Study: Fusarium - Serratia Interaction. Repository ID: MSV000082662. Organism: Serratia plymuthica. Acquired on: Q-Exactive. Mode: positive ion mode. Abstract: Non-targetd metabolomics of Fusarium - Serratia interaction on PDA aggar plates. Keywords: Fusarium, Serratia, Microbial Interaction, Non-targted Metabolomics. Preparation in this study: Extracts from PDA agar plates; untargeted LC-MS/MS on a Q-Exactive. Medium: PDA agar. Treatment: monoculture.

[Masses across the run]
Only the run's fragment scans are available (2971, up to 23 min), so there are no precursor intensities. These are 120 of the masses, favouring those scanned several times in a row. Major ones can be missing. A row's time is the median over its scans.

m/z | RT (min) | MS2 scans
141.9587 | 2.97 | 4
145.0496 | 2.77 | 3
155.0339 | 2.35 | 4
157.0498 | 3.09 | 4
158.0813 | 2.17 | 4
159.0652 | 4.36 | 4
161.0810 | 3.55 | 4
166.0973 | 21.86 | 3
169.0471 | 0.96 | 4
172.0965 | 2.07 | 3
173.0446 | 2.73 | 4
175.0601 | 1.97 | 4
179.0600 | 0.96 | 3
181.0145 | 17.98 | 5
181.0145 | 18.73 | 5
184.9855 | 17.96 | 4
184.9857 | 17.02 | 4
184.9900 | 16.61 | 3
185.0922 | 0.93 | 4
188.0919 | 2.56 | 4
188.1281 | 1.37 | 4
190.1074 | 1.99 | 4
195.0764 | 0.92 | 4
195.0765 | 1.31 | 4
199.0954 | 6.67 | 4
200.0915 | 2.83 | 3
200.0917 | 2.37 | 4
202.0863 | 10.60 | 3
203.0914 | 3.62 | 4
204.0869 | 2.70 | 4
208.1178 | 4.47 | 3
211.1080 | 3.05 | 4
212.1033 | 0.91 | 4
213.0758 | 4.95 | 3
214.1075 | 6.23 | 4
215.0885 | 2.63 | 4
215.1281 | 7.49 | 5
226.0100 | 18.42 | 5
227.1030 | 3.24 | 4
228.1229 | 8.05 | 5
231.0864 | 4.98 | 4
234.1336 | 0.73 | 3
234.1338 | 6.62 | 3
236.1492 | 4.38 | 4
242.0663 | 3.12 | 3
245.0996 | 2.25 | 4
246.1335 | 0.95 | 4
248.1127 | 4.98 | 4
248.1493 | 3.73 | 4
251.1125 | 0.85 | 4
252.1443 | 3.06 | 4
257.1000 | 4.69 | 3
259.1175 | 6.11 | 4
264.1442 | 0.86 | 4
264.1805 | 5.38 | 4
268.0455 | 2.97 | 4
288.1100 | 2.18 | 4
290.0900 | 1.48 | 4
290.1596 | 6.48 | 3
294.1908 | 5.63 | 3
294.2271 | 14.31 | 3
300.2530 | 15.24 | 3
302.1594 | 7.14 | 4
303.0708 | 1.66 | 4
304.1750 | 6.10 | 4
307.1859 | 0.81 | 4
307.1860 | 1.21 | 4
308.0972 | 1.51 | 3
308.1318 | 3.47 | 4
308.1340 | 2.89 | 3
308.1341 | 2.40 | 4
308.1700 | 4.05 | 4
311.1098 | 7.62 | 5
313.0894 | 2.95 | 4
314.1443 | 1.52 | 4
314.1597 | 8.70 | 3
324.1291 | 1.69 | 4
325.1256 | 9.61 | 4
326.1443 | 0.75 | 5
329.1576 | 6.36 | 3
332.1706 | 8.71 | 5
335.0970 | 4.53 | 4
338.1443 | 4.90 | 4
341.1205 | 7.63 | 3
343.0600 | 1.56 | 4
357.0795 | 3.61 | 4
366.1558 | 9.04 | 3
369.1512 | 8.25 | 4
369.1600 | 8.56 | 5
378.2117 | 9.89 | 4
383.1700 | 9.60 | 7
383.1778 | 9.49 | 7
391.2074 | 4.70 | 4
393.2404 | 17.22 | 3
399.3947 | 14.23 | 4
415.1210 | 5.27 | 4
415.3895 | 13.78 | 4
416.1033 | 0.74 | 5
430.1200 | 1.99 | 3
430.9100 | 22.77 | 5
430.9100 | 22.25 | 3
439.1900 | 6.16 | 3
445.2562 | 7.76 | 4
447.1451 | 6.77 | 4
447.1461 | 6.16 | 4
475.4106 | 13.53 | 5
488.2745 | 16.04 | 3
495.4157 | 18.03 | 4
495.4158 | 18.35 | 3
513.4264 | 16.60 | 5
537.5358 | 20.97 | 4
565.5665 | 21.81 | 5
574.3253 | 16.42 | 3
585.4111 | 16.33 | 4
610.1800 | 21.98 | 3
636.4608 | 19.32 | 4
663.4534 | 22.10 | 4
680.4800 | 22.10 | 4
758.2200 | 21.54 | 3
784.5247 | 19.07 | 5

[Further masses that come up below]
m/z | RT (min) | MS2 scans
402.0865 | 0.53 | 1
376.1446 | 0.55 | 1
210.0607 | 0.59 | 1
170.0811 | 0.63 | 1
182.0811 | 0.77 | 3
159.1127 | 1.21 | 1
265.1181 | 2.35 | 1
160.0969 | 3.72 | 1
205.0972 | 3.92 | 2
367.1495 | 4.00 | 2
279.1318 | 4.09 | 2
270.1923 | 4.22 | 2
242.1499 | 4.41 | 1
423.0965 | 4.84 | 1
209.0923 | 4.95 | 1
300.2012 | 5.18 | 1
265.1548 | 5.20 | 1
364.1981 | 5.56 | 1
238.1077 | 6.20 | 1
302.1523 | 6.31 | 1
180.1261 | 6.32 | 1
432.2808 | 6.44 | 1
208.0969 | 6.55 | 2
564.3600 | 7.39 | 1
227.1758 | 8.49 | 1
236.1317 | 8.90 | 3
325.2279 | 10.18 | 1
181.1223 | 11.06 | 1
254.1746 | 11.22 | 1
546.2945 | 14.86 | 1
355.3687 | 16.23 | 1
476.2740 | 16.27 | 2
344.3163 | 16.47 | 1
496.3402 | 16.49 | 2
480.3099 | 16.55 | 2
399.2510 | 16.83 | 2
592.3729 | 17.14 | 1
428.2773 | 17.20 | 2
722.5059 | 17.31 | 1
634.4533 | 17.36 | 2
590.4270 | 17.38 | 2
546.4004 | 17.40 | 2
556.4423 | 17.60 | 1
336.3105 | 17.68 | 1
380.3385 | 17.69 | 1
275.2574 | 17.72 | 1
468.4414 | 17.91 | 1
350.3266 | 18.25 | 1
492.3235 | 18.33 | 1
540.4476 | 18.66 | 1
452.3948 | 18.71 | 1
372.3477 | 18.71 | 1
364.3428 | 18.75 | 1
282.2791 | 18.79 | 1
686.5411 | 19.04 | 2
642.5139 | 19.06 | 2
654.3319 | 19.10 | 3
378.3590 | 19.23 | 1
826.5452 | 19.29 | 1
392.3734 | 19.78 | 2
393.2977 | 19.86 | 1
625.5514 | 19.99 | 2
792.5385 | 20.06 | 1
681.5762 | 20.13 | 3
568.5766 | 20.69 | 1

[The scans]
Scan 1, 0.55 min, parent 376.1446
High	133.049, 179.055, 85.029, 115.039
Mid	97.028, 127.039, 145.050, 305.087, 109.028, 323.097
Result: Fragments: 179.055 C6H11O6+, 133.049 C5H9O4+, 85.029 C4H5O2+. [M+NH4]+ of C12H22O12; probably Lactobionic acid, O=C(O)C(O)C(O)C(OC1OC(CO)C(O)C(O)C1O)C(O)CO or a near isomer. Likely class: Fatty Acyls.

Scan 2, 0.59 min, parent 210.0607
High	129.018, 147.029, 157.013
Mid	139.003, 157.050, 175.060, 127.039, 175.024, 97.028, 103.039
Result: Fragments: 175.024 C6H7O6+, 157.013 C6H5O5+, 147.029 C5H7O5+, 129.018 C5H5O4+. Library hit: Citric acid; C6H8O7; [M+NH4]+; O=C(O)CC(O)(CC(=O)O)C(=O)O.

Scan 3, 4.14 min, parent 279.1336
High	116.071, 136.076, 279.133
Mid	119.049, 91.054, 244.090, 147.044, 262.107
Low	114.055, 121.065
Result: Assigned product ions: 262.107 C14H16NO4+, 147.044 C9H7O2+, 136.076 C8H10NO+, 119.049 C8H7O+, 116.071 C5H10NO2+, 91.054 C7H7+. Level 2: tyrosyl-proline | C14H18N2O4 | [M+H]+ | NC(Cc1ccc(O)cc1)C(=O)N1CCCC1C(=O)O

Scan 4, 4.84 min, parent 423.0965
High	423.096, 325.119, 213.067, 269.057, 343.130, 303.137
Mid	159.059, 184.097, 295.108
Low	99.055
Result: Fragments: 343.130 C13H24N2NaO5S+, 325.119 C13H22N2NaO4S+, 184.097 C9H14NO3+, 159.059 C6H11N2OS+. [M+Na]+ of C13H25N2O8PS, probably S-acetylphosphopantotheine, CC(=O)SCCNC(=O)CCNC(=O)C(O)C(C)(C)COP(=O)(O)O.
Structure candidates for C13H25N2O8PS [M+Na]+, most likely first: S-acetylphosphopantotheine, CC(=O)SCCNC(=O)CCNC(=O)C(O)C(C)(C)COP(=O)(O)O: 0.74 | something else: 0.26

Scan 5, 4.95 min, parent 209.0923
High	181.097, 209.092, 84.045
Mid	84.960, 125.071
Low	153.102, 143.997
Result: Assigned ions: 181.097 C9H13N2O2+, 125.071 C6H9N2O+, 84.045 C4H6NO+. Tentatively Cyclo(Pro-Glu), O=C(O)CCC1NC(=O)C2CCCN2C1=O or a related isomer (C10H14N2O4, [M+H-H2O]+).

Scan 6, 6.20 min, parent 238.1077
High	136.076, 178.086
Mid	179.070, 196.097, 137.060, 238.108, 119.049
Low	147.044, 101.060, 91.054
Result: Fragment formulas: 196.097 C10H14NO3+, 179.070 C10H11O3+, 178.086 C10H12NO2+, 136.076 C8H10NO+. Tentatively methyl (2S)-2-acetamido-3-(4-hydroxyphenyl)propanoate, COC(=O)C(Cc1ccc(O)cc1)NC(C)=O (C12H15NO4, [M+H]+).
Structure candidates for C12H15NO4 [M+H]+, most likely first: methyl (2S)-2-acetamido-3-(4-hydroxyphenyl)propanoate, COC(=O)C(Cc1ccc(O)cc1)NC(C)=O: 0.64 | something else: 0.36

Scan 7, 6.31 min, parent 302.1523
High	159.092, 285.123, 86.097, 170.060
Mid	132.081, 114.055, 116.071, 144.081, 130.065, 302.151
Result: Fragments: 285.123 C16H17N2O3+, 159.092 C10H11N2+, 86.097 C5H12N+. [M+H]+ of C16H19N3O3: trp-pro, NC(Cc1c[nH]c2ccccc12)C(=O)N1CCCC1C(=O)O, or an isomer much like it. Likely class: Carboxylic acids and derivatives.

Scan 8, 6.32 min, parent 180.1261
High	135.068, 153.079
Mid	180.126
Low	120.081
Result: Best structure, with high confidence: Hexamethylphosphoramide, CN(C)P(=O)(N(C)C)N(C)C (C6H18N3OP, [M+H]+).
Structure candidates for C6H18N3OP [M+H]+, most likely first: Hexamethylphosphoramide, CN(C)P(=O)(N(C)C)N(C)C: 0.94 | something else: 0.06

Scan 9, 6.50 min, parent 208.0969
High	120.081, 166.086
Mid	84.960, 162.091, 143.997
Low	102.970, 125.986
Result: Assigned product ions: 166.086 C9H12NO2+, 162.091 C10H12NO+, 120.081 C8H10N+. C11H13NO3, seen as [M+H]+. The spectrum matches N-acetylphenylalanine, CC(=O)NC(Cc1ccccc1)C(=O)O (MSI level 2).

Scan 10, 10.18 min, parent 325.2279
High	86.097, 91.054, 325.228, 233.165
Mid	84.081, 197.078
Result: Assigned ions: 233.165 C14H21N2O+, 91.054 C7H7+, 86.097 C5H12N+. Best structure, with high confidence: Denatonium, CC[N+](CC)(CC(=O)Nc1c(C)cccc1C)Cc1ccccc1 (C21H29N2O, [M]+). Likely class: Carboxylic acids and derivatives.
Structure candidates for C21H29N2O [M]+, most likely first: Denatonium, CC[N+](CC)(CC(=O)Nc1c(C)cccc1C)Cc1ccccc1: 0.90 | something else: 0.10

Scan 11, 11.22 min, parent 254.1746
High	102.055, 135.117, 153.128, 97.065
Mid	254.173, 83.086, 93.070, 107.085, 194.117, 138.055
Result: Fragment formulas: 153.128 C10H17O+, 135.117 C10H15+, 102.055 C4H8NO2+, 97.065 C6H9O+, 93.070 C7H9+, 83.086 C6H11+. A weak lead: FA 10:1 amide of homoserine lactone, C14H23NO3, [M+H]+.

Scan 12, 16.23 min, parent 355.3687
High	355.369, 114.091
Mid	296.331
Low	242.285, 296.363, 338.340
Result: Assigned ions: 296.331 C20H42N+, 114.091 C6H12NO+. [M+H]+ of C22H46N2O; probably CCCCCCCCCCCCCCCCNCCCCNC(C)=O or a near isomer. Likely class: Carboximidic acids and derivatives.

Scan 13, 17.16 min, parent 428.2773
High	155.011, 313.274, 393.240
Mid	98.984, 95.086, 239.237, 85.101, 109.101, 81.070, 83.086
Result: Assigned ions: 393.240 C19H38O6P+, 155.011 C3H8O5P+. Likely the lipid LPA 16:0 (C19H39O7P, [M+NH4]+).

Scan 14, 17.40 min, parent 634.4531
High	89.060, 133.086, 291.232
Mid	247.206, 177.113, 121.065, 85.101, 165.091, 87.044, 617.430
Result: Tentative: Nonoxynol-9 (C33H60O10, [M+NH4]+), CCCCCCCCCc1ccc(OCCOCCOCCOCCOCCOCCOCCOCCOCCO)cc1, or a close isomer.

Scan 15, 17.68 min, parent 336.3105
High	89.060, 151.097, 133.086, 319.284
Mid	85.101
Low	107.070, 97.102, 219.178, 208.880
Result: Assigned ions: 319.284 C18H39O4+, 151.097 C6H15O4+, 85.101 C6H13+. [M+NH4]+ of C18H38O4; probably Triethylene Glycol Monododecyl Ether, CCCCCCCCCCCCOCCOCCOCCO or a near isomer. Likely class: Organooxygen compounds.

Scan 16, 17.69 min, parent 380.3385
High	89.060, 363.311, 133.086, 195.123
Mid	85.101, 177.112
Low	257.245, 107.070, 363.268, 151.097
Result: Assigned ions: 363.311 C20H43O5+, 195.123 C8H19O5+. [M+NH4]+ of C20H42O5; probably 3,6,9,12-Tetraoxatetracosan-1-ol, CCCCCCCCCCCCOCCOCCOCCOCCO or a near isomer.

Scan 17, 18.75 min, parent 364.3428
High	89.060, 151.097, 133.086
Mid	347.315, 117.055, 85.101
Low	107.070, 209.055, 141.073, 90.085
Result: Peaks explained: 347.315 C20H43O4+, 151.097 C6H15O4+. Tentatively 2-[2-(2-tetradecoxyethoxy)ethoxy]ethanol, CCCCCCCCCCCCCCOCCOCCOCCO or a related isomer (C20H42O4, [M+NH4]+).

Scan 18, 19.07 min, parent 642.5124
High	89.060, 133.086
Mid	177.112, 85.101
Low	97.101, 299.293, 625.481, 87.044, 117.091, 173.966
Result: Fragment formulas: 177.112 C8H17O4+, 133.086 C6H13O3+, 97.101 C7H13+, 89.060 C4H9O2+, 85.101 C6H13+. Tentatively CCCCCCCCCCCCCCCOCCOCCOCCOCCOCCOCCOCCOCCOCCO or a related isomer (C33H68O10, [M+NH4]+).

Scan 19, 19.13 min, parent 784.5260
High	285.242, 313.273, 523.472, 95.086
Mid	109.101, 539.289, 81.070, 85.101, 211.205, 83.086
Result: Peaks explained: 313.273 C19H37O3+, 285.242 C17H33O3+. Level 3: SQDG 14:0_16:0 | C39H74O12S | [M+NH4]+. Branching and the place of the chain on the backbone are not determined.

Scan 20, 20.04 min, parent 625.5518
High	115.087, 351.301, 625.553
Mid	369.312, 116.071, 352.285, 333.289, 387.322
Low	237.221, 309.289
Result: Assigned ions: 369.312 C21H41N2O3+, 351.301 C21H39N2O2+, 115.087 C5H11N2O+. Tentatively CCCCCCCCCCCCCCCC(=O)OC(CCCCCCCCCCCCC)CC(=O)NC(CCCN)C(=O)O or a related isomer (C37H72N2O5, [M+H]+). Likely class: Carboxylic acids and derivatives.
Structure candidates for C37H72N2O5 [M+H]+, most likely first: CCCCCCCCCCCCCCCC(=O)OC(CCCCCCCCCCCCC)CC(=O)NC(CCCN)C(=O)O: 0.42 | CCCCCCCCCCCCCCCC(=O)OC(CCCCCCCC)CCCCCCC(=O)NC(CCCN)C(=O)O: 0.04 | something else: 0.54

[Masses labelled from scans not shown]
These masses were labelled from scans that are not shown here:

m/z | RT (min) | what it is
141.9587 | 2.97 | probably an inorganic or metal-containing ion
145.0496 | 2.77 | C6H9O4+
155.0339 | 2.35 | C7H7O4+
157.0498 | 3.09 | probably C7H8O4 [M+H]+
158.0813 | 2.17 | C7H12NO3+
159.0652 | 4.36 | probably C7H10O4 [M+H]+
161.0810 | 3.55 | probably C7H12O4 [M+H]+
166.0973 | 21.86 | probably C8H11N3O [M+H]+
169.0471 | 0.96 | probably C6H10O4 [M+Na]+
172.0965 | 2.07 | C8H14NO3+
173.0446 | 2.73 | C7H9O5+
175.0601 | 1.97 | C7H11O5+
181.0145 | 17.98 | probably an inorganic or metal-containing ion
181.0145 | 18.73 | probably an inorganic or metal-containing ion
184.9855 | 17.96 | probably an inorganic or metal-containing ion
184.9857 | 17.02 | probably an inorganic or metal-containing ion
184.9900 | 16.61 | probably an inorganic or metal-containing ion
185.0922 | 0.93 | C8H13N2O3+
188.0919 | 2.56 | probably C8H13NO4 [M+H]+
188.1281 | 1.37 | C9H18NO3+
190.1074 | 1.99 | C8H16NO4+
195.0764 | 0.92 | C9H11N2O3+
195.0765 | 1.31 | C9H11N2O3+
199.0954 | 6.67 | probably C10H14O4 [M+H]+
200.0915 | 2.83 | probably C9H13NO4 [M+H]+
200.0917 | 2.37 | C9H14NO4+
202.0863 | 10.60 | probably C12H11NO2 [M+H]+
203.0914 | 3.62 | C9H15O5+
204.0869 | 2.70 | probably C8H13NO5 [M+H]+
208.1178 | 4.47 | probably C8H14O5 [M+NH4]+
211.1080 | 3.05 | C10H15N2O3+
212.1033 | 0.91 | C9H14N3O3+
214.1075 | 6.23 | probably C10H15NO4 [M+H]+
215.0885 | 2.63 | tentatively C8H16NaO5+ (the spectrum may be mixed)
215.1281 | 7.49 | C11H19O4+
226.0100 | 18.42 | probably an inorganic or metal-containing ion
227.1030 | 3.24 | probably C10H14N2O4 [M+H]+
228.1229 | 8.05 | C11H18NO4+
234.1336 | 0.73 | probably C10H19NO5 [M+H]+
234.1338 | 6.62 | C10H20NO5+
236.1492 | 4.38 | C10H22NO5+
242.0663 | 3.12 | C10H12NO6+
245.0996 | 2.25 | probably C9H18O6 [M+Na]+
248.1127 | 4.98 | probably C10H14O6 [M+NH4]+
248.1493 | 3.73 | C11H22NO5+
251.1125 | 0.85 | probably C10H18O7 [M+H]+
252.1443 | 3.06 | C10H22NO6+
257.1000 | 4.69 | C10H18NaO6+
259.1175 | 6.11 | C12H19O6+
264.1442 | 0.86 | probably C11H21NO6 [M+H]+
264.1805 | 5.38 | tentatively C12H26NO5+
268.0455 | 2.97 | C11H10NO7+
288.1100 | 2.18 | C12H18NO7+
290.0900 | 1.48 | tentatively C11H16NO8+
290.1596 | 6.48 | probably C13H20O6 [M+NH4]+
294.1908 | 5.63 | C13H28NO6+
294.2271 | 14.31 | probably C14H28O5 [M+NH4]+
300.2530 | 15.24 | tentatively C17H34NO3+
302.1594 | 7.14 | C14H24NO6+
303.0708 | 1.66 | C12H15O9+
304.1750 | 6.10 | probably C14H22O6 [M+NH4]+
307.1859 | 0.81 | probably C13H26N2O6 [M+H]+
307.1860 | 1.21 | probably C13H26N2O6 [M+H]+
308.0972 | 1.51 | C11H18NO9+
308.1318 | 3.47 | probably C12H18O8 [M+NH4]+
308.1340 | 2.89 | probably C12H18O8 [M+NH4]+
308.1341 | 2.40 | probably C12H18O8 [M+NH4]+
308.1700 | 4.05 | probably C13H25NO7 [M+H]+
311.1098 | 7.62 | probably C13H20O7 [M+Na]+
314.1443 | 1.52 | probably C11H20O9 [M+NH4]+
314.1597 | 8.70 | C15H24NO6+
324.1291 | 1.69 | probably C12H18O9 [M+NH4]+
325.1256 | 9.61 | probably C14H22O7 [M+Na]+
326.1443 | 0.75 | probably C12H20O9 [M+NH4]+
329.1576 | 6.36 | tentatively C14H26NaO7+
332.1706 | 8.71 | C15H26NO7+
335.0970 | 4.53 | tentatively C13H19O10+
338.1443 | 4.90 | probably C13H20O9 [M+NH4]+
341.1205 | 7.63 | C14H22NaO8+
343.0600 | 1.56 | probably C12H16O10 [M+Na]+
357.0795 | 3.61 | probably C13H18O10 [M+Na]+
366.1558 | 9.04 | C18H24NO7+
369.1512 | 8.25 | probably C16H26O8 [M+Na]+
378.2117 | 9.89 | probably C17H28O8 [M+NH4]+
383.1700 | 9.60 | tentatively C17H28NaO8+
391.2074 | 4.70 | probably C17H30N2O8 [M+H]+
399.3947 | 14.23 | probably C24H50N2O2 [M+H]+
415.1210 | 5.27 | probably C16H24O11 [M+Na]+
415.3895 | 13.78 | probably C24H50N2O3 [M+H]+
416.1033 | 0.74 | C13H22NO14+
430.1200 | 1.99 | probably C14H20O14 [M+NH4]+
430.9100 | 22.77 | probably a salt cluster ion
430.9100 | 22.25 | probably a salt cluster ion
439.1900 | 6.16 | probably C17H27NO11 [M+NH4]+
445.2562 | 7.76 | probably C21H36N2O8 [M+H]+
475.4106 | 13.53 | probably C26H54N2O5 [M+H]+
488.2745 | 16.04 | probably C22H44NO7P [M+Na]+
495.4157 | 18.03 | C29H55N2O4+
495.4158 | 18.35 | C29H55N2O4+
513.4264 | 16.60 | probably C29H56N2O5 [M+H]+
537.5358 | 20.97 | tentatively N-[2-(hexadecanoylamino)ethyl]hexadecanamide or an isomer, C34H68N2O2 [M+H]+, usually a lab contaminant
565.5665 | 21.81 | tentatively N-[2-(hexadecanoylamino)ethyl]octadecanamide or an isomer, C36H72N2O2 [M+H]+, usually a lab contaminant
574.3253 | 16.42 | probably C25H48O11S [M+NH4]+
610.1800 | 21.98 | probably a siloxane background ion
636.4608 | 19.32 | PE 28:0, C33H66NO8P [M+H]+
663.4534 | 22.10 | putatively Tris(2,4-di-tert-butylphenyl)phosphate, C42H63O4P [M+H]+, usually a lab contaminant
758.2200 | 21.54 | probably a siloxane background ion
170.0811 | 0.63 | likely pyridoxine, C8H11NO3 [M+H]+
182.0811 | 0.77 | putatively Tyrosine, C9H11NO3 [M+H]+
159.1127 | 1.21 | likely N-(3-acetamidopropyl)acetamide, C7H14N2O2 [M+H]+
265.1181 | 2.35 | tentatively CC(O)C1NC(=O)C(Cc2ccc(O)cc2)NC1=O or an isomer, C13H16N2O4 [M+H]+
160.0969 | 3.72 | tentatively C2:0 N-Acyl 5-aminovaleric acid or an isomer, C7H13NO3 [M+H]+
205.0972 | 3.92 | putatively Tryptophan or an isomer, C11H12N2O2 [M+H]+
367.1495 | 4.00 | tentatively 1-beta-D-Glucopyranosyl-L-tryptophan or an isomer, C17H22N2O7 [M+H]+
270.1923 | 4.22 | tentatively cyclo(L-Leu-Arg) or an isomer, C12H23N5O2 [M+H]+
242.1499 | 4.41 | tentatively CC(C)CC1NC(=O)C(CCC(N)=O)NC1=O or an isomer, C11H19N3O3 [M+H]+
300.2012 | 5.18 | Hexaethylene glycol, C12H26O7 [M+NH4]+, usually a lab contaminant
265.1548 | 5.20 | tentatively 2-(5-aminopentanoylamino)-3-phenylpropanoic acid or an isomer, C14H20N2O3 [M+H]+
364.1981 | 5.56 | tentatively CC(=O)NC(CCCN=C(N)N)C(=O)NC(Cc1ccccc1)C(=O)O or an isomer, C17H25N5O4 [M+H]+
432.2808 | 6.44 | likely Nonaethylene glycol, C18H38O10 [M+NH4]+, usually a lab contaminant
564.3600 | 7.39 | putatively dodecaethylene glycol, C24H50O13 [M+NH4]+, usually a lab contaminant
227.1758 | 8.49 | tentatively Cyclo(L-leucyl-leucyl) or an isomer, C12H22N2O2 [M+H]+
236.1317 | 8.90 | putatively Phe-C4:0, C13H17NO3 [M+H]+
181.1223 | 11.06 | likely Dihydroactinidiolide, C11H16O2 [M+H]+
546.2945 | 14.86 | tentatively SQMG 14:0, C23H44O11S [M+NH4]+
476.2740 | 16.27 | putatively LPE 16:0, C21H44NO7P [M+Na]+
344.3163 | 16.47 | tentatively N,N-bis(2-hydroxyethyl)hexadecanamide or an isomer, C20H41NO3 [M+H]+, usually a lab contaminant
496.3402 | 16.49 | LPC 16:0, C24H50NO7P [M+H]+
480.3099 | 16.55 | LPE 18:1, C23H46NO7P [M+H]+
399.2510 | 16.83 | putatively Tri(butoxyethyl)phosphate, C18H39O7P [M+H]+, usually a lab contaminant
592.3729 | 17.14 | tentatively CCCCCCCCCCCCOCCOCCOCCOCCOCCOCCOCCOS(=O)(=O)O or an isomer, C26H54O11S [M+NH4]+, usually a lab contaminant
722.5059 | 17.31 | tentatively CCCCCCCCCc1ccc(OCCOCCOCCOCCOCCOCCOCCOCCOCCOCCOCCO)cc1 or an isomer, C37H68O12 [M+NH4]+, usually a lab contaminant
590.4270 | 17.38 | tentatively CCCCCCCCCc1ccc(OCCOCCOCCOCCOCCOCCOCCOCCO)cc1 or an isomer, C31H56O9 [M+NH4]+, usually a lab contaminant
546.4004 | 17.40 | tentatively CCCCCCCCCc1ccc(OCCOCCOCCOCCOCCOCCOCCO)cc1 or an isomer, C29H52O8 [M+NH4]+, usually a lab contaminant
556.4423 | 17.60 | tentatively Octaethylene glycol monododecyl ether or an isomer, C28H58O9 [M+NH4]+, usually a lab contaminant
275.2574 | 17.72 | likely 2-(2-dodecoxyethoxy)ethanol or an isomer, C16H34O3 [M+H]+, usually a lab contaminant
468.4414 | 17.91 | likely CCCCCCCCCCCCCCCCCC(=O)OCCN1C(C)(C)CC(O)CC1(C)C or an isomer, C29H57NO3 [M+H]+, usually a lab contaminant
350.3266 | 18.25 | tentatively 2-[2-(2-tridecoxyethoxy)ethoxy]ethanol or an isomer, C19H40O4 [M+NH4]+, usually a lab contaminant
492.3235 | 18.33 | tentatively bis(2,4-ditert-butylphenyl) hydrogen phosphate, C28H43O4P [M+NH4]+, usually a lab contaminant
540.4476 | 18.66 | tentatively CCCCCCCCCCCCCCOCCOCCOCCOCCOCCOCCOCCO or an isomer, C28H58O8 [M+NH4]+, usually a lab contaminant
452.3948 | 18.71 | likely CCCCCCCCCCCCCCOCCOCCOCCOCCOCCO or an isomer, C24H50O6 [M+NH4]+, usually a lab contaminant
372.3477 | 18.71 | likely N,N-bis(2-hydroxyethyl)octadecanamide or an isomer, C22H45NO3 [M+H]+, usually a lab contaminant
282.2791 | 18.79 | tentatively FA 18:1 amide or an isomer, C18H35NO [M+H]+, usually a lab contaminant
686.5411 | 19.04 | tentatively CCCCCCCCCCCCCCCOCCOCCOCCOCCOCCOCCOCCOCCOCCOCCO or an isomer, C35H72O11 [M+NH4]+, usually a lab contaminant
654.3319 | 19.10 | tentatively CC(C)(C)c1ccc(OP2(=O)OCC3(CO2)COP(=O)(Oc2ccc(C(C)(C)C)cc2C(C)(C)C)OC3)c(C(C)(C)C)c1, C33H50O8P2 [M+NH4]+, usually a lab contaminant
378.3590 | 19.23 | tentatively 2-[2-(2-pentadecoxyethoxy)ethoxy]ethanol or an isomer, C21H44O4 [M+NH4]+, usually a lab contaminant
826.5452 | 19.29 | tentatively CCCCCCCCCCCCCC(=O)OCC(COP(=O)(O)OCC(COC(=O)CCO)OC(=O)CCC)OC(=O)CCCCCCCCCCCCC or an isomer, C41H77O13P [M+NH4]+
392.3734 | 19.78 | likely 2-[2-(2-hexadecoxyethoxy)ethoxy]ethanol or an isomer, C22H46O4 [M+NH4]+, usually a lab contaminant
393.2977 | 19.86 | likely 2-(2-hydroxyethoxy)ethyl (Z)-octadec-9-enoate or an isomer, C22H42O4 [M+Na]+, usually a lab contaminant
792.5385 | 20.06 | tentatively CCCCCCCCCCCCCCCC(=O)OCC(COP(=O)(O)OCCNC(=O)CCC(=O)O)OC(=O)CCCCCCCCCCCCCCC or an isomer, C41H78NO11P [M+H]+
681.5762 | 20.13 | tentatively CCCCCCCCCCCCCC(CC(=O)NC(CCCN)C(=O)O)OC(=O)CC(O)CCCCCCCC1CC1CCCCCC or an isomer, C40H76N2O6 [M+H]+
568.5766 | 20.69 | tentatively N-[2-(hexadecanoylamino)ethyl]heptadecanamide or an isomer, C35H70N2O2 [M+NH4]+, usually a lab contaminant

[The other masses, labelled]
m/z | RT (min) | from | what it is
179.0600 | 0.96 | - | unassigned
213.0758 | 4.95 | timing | probably [M+H-H2O]+ of the molecule that gives 248.1127 (C10H14O6)
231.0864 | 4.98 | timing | probably [M+H]+ of the molecule that gives 248.1127 (C10H14O6)
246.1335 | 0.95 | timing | probably [M+H-H2O]+ of the molecule that gives 264.1442 (C11H21NO6)
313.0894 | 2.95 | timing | probably [M+Na]+ of the molecule that gives 308.1340 (C12H18O8)
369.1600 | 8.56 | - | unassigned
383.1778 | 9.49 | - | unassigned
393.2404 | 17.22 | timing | probably [M+H-H2O]+ of the molecule that gives 428.2773 (likely LPA 16:0)
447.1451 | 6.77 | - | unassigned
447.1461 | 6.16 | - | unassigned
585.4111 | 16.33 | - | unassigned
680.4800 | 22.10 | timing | probably [M+NH4]+ of the molecule that gives 663.4534 (putatively Tris(2,4-di-tert-butylphenyl)phosphate), usually a lab contaminant
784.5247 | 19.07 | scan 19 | SQDG 14:0_16:0, C39H74O12S [M+NH4]+
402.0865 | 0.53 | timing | probably [2M+NH4]+ of the molecule that gives 210.0607 (putatively Citric acid)
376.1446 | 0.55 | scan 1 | likely Lactobionic acid or an isomer, C12H22O12 [M+NH4]+
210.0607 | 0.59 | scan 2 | putatively Citric acid, C6H8O7 [M+NH4]+
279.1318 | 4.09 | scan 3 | putatively tyrosyl-proline, C14H18N2O4 [M+H]+
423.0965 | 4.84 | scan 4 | likely S-acetylphosphopantotheine, C13H25N2O8PS [M+Na]+
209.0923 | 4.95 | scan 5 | tentatively Cyclo(Pro-Glu) or an isomer, C10H14N2O4 [M+H-H2O]+
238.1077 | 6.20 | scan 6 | tentatively methyl (2S)-2-acetamido-3-(4-hydroxyphenyl)propanoate, C12H15NO4 [M+H]+
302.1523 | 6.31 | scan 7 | trp-pro or an isomer, C16H19N3O3 [M+H]+
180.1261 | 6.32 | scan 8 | Hexamethylphosphoramide, C6H18N3OP [M+H]+, usually a lab contaminant
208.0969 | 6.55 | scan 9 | putatively N-acetylphenylalanine, C11H13NO3 [M+H]+
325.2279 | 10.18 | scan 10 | Denatonium, C21H29N2O [M]+, usually a lab contaminant
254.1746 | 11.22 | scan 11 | tentatively FA 10:1 amide of homoserine lactone, C14H23NO3 [M+H]+
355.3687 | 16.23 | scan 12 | likely CCCCCCCCCCCCCCCCNCCCCNC(C)=O or an isomer, C22H46N2O [M+H]+, usually a lab contaminant
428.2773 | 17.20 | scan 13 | likely LPA 16:0, C19H39O7P [M+NH4]+
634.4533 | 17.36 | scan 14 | tentatively Nonoxynol-9 or an isomer, C33H60O10 [M+NH4]+, usually a lab contaminant
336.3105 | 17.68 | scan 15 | likely Triethylene Glycol Monododecyl Ether or an isomer, C18H38O4 [M+NH4]+, usually a lab contaminant
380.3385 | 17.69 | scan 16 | likely 3,6,9,12-Tetraoxatetracosan-1-ol or an isomer, C20H42O5 [M+NH4]+, usually a lab contaminant
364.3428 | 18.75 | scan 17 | tentatively 2-[2-(2-tetradecoxyethoxy)ethoxy]ethanol or an isomer, C20H42O4 [M+NH4]+, usually a lab contaminant
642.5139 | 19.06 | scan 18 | tentatively CCCCCCCCCCCCCCCOCCOCCOCCOCCOCCOCCOCCOCCOCCO or an isomer, C33H68O10 [M+NH4]+, usually a lab contaminant
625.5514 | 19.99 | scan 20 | tentatively CCCCCCCCCCCCCCCC(=O)OC(CCCCCCCCCCCCC)CC(=O)NC(CCCN)C(=O)O or an isomer, C37H72N2O5 [M+H]+

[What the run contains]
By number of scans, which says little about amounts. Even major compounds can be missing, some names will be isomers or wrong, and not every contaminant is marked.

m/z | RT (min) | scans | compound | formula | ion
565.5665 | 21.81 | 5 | tentatively N-[2-(hexadecanoylamino)ethyl]octadecanamide or an isomer, usually a lab contaminant | C36H72N2O2 | [M+H]+
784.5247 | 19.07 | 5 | SQDG 14:0_16:0 | C39H74O12S | [M+NH4]+
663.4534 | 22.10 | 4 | putatively Tris(2,4-di-tert-butylphenyl)phosphate, usually a lab contaminant | C42H63O4P | [M+H]+
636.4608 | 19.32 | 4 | PE 28:0 | C33H66NO8P | [M+H]+
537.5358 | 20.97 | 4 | tentatively N-[2-(hexadecanoylamino)ethyl]hexadecanamide or an isomer, usually a lab contaminant | C34H68N2O2 | [M+H]+
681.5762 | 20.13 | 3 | tentatively CCCCCCCCCCCCCC(CC(=O)NC(CCCN)C(=O)O)OC(=O)CC(O)CCCCCCCC1CC1CCCCCC or an isomer | C40H76N2O6 | [M+H]+
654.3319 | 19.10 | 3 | tentatively CC(C)(C)c1ccc(OP2(=O)OCC3(CO2)COP(=O)(Oc2ccc(C(C)(C)C)cc2C(C)(C)C)OC3)c(C(C)(C)C)c1, usually a lab contaminant | C33H50O8P2 | [M+NH4]+
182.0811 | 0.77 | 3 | putatively Tyrosine | C9H11NO3 | [M+H]+
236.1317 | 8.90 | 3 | putatively Phe-C4:0 | C13H17NO3 | [M+H]+
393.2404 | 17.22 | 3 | likely LPA 16:0 | C19H39O7P | probably [M+H-H2O]+
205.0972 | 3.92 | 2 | putatively Tryptophan or an isomer | C11H12N2O2 | [M+H]+
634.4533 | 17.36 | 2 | tentatively Nonoxynol-9 or an isomer, usually a lab contaminant | C33H60O10 | [M+NH4]+
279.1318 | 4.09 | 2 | putatively tyrosyl-proline | C14H18N2O4 | [M+H]+
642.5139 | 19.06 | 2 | tentatively CCCCCCCCCCCCCCCOCCOCCOCCOCCOCCOCCOCCOCCOCCO or an isomer, usually a lab contaminant | C33H68O10 | [M+NH4]+
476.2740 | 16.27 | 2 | putatively LPE 16:0 | C21H44NO7P | [M+Na]+
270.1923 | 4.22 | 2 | tentatively cyclo(L-Leu-Arg) or an isomer | C12H23N5O2 | [M+H]+
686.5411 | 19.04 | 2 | tentatively CCCCCCCCCCCCCCCOCCOCCOCCOCCOCCOCCOCCOCCOCCOCCO or an isomer, usually a lab contaminant | C35H72O11 | [M+NH4]+
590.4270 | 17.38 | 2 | tentatively CCCCCCCCCc1ccc(OCCOCCOCCOCCOCCOCCOCCOCCO)cc1 or an isomer, usually a lab contaminant | C31H56O9 | [M+NH4]+
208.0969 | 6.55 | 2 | putatively N-acetylphenylalanine | C11H13NO3 | [M+H]+
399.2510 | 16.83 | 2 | putatively Tri(butoxyethyl)phosphate, usually a lab contaminant | C18H39O7P | [M+H]+
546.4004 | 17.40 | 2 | tentatively CCCCCCCCCc1ccc(OCCOCCOCCOCCOCCOCCOCCO)cc1 or an isomer, usually a lab contaminant | C29H52O8 | [M+NH4]+
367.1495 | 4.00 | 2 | tentatively 1-beta-D-Glucopyranosyl-L-tryptophan or an isomer | C17H22N2O7 | [M+H]+
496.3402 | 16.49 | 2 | LPC 16:0 | C24H50NO7P | [M+H]+
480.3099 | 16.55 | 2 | LPE 18:1 | C23H46NO7P | [M+H]+
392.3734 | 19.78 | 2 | likely 2-[2-(2-hexadecoxyethoxy)ethoxy]ethanol or an isomer, usually a lab contaminant | C22H46O4 | [M+NH4]+
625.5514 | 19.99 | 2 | tentatively CCCCCCCCCCCCCCCC(=O)OC(CCCCCCCCCCCCC)CC(=O)NC(CCCN)C(=O)O or an isomer | C37H72N2O5 | [M+H]+
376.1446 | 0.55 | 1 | likely Lactobionic acid or an isomer | C12H22O12 | [M+NH4]+
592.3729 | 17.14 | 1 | tentatively CCCCCCCCCCCCOCCOCCOCCOCCOCCOCCOCCOS(=O)(=O)O or an isomer, usually a lab contaminant | C26H54O11S | [M+NH4]+
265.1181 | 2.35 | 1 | tentatively CC(O)C1NC(=O)C(Cc2ccc(O)cc2)NC1=O or an isomer | C13H16N2O4 | [M+H]+
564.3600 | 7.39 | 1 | putatively dodecaethylene glycol, usually a lab contaminant | C24H50O13 | [M+NH4]+
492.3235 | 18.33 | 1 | tentatively bis(2,4-ditert-butylphenyl) hydrogen phosphate, usually a lab contaminant | C28H43O4P | [M+NH4]+
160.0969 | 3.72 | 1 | tentatively C2:0 N-Acyl 5-aminovaleric acid or an isomer | C7H13NO3 | [M+H]+
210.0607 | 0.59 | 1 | putatively Citric acid | C6H8O7 | [M+NH4]+
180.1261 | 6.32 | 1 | Hexamethylphosphoramide, usually a lab contaminant | C6H18N3OP | [M+H]+
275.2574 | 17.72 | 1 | likely 2-(2-dodecoxyethoxy)ethanol or an isomer, usually a lab contaminant | C16H34O3 | [M+H]+
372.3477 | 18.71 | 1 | likely N,N-bis(2-hydroxyethyl)octadecanamide or an isomer, usually a lab contaminant | C22H45NO3 | [M+H]+
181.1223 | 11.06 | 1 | likely Dihydroactinidiolide | C11H16O2 | [M+H]+
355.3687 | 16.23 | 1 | likely CCCCCCCCCCCCCCCCNCCCCNC(C)=O or an isomer, usually a lab contaminant | C22H46N2O | [M+H]+
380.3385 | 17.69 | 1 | likely 3,6,9,12-Tetraoxatetracosan-1-ol or an isomer, usually a lab contaminant | C20H42O5 | [M+NH4]+
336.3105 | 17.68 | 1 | likely Triethylene Glycol Monododecyl Ether or an isomer, usually a lab contaminant | C18H38O4 | [M+NH4]+
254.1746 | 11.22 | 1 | tentatively FA 10:1 amide of homoserine lactone | C14H23NO3 | [M+H]+
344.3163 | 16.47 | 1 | tentatively N,N-bis(2-hydroxyethyl)hexadecanamide or an isomer, usually a lab contaminant | C20H41NO3 | [M+H]+
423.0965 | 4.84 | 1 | likely S-acetylphosphopantotheine | C13H25N2O8PS | [M+Na]+
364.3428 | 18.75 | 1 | tentatively 2-[2-(2-tetradecoxyethoxy)ethoxy]ethanol or an isomer, usually a lab contaminant | C20H42O4 | [M+NH4]+
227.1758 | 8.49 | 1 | tentatively Cyclo(L-leucyl-leucyl) or an isomer | C12H22N2O2 | [M+H]+
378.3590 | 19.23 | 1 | tentatively 2-[2-(2-pentadecoxyethoxy)ethoxy]ethanol or an isomer, usually a lab contaminant | C21H44O4 | [M+NH4]+
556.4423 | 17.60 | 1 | tentatively Octaethylene glycol monododecyl ether or an isomer, usually a lab contaminant | C28H58O9 | [M+NH4]+
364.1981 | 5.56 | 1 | tentatively CC(=O)NC(CCCN=C(N)N)C(=O)NC(Cc1ccccc1)C(=O)O or an isomer | C17H25N5O4 | [M+H]+
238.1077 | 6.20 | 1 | tentatively methyl (2S)-2-acetamido-3-(4-hydroxyphenyl)propanoate | C12H15NO4 | [M+H]+
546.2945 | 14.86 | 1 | tentatively SQMG 14:0 | C23H44O11S | [M+NH4]+
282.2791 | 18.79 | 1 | tentatively FA 18:1 amide or an isomer, usually a lab contaminant | C18H35NO | [M+H]+
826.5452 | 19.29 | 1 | tentatively CCCCCCCCCCCCCC(=O)OCC(COP(=O)(O)OCC(COC(=O)CCO)OC(=O)CCC)OC(=O)CCCCCCCCCCCCC or an isomer | C41H77O13P | [M+NH4]+
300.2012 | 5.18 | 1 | Hexaethylene glycol, usually a lab contaminant | C12H26O7 | [M+NH4]+
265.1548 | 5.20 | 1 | tentatively 2-(5-aminopentanoylamino)-3-phenylpropanoic acid or an isomer | C14H20N2O3 | [M+H]+
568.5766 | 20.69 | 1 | tentatively N-[2-(hexadecanoylamino)ethyl]heptadecanamide or an isomer, usually a lab contaminant | C35H70N2O2 | [M+NH4]+
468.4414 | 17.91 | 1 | likely CCCCCCCCCCCCCCCCCC(=O)OCCN1C(C)(C)CC(O)CC1(C)C or an isomer, usually a lab contaminant | C29H57NO3 | [M+H]+
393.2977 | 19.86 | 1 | likely 2-(2-hydroxyethoxy)ethyl (Z)-octadec-9-enoate or an isomer, usually a lab contaminant | C22H42O4 | [M+Na]+
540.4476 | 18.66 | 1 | tentatively CCCCCCCCCCCCCCOCCOCCOCCOCCOCCOCCOCCO or an isomer, usually a lab contaminant | C28H58O8 | [M+NH4]+
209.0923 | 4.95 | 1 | tentatively Cyclo(Pro-Glu) or an isomer | C10H14N2O4 | [M+H-H2O]+
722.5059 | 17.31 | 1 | tentatively CCCCCCCCCc1ccc(OCCOCCOCCOCCOCCOCCOCCOCCOCCOCCOCCO)cc1 or an isomer, usually a lab contaminant | C37H68O12 | [M+NH4]+
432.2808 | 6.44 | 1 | likely Nonaethylene glycol, usually a lab contaminant | C18H38O10 | [M+NH4]+
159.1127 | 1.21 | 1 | likely N-(3-acetamidopropyl)acetamide | C7H14N2O2 | [M+H]+
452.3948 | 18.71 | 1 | likely CCCCCCCCCCCCCCOCCOCCOCCOCCOCCO or an isomer, usually a lab contaminant | C24H50O6 | [M+NH4]+
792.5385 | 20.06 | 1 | tentatively CCCCCCCCCCCCCCCC(=O)OCC(COP(=O)(O)OCCNC(=O)CCC(=O)O)OC(=O)CCCCCCCCCCCCCCC or an isomer | C41H78NO11P | [M+H]+
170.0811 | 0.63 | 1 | likely pyridoxine | C8H11NO3 | [M+H]+
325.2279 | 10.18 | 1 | Denatonium, usually a lab contaminant | C21H29N2O | [M]+
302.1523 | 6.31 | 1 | trp-pro or an isomer | C16H19N3O3 | [M+H]+
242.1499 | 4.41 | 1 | tentatively CC(C)CC1NC(=O)C(CCC(N)=O)NC1=O or an isomer | C11H19N3O3 | [M+H]+
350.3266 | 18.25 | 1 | tentatively 2-[2-(2-tridecoxyethoxy)ethoxy]ethanol or an isomer, usually a lab contaminant | C19H40O4 | [M+NH4]+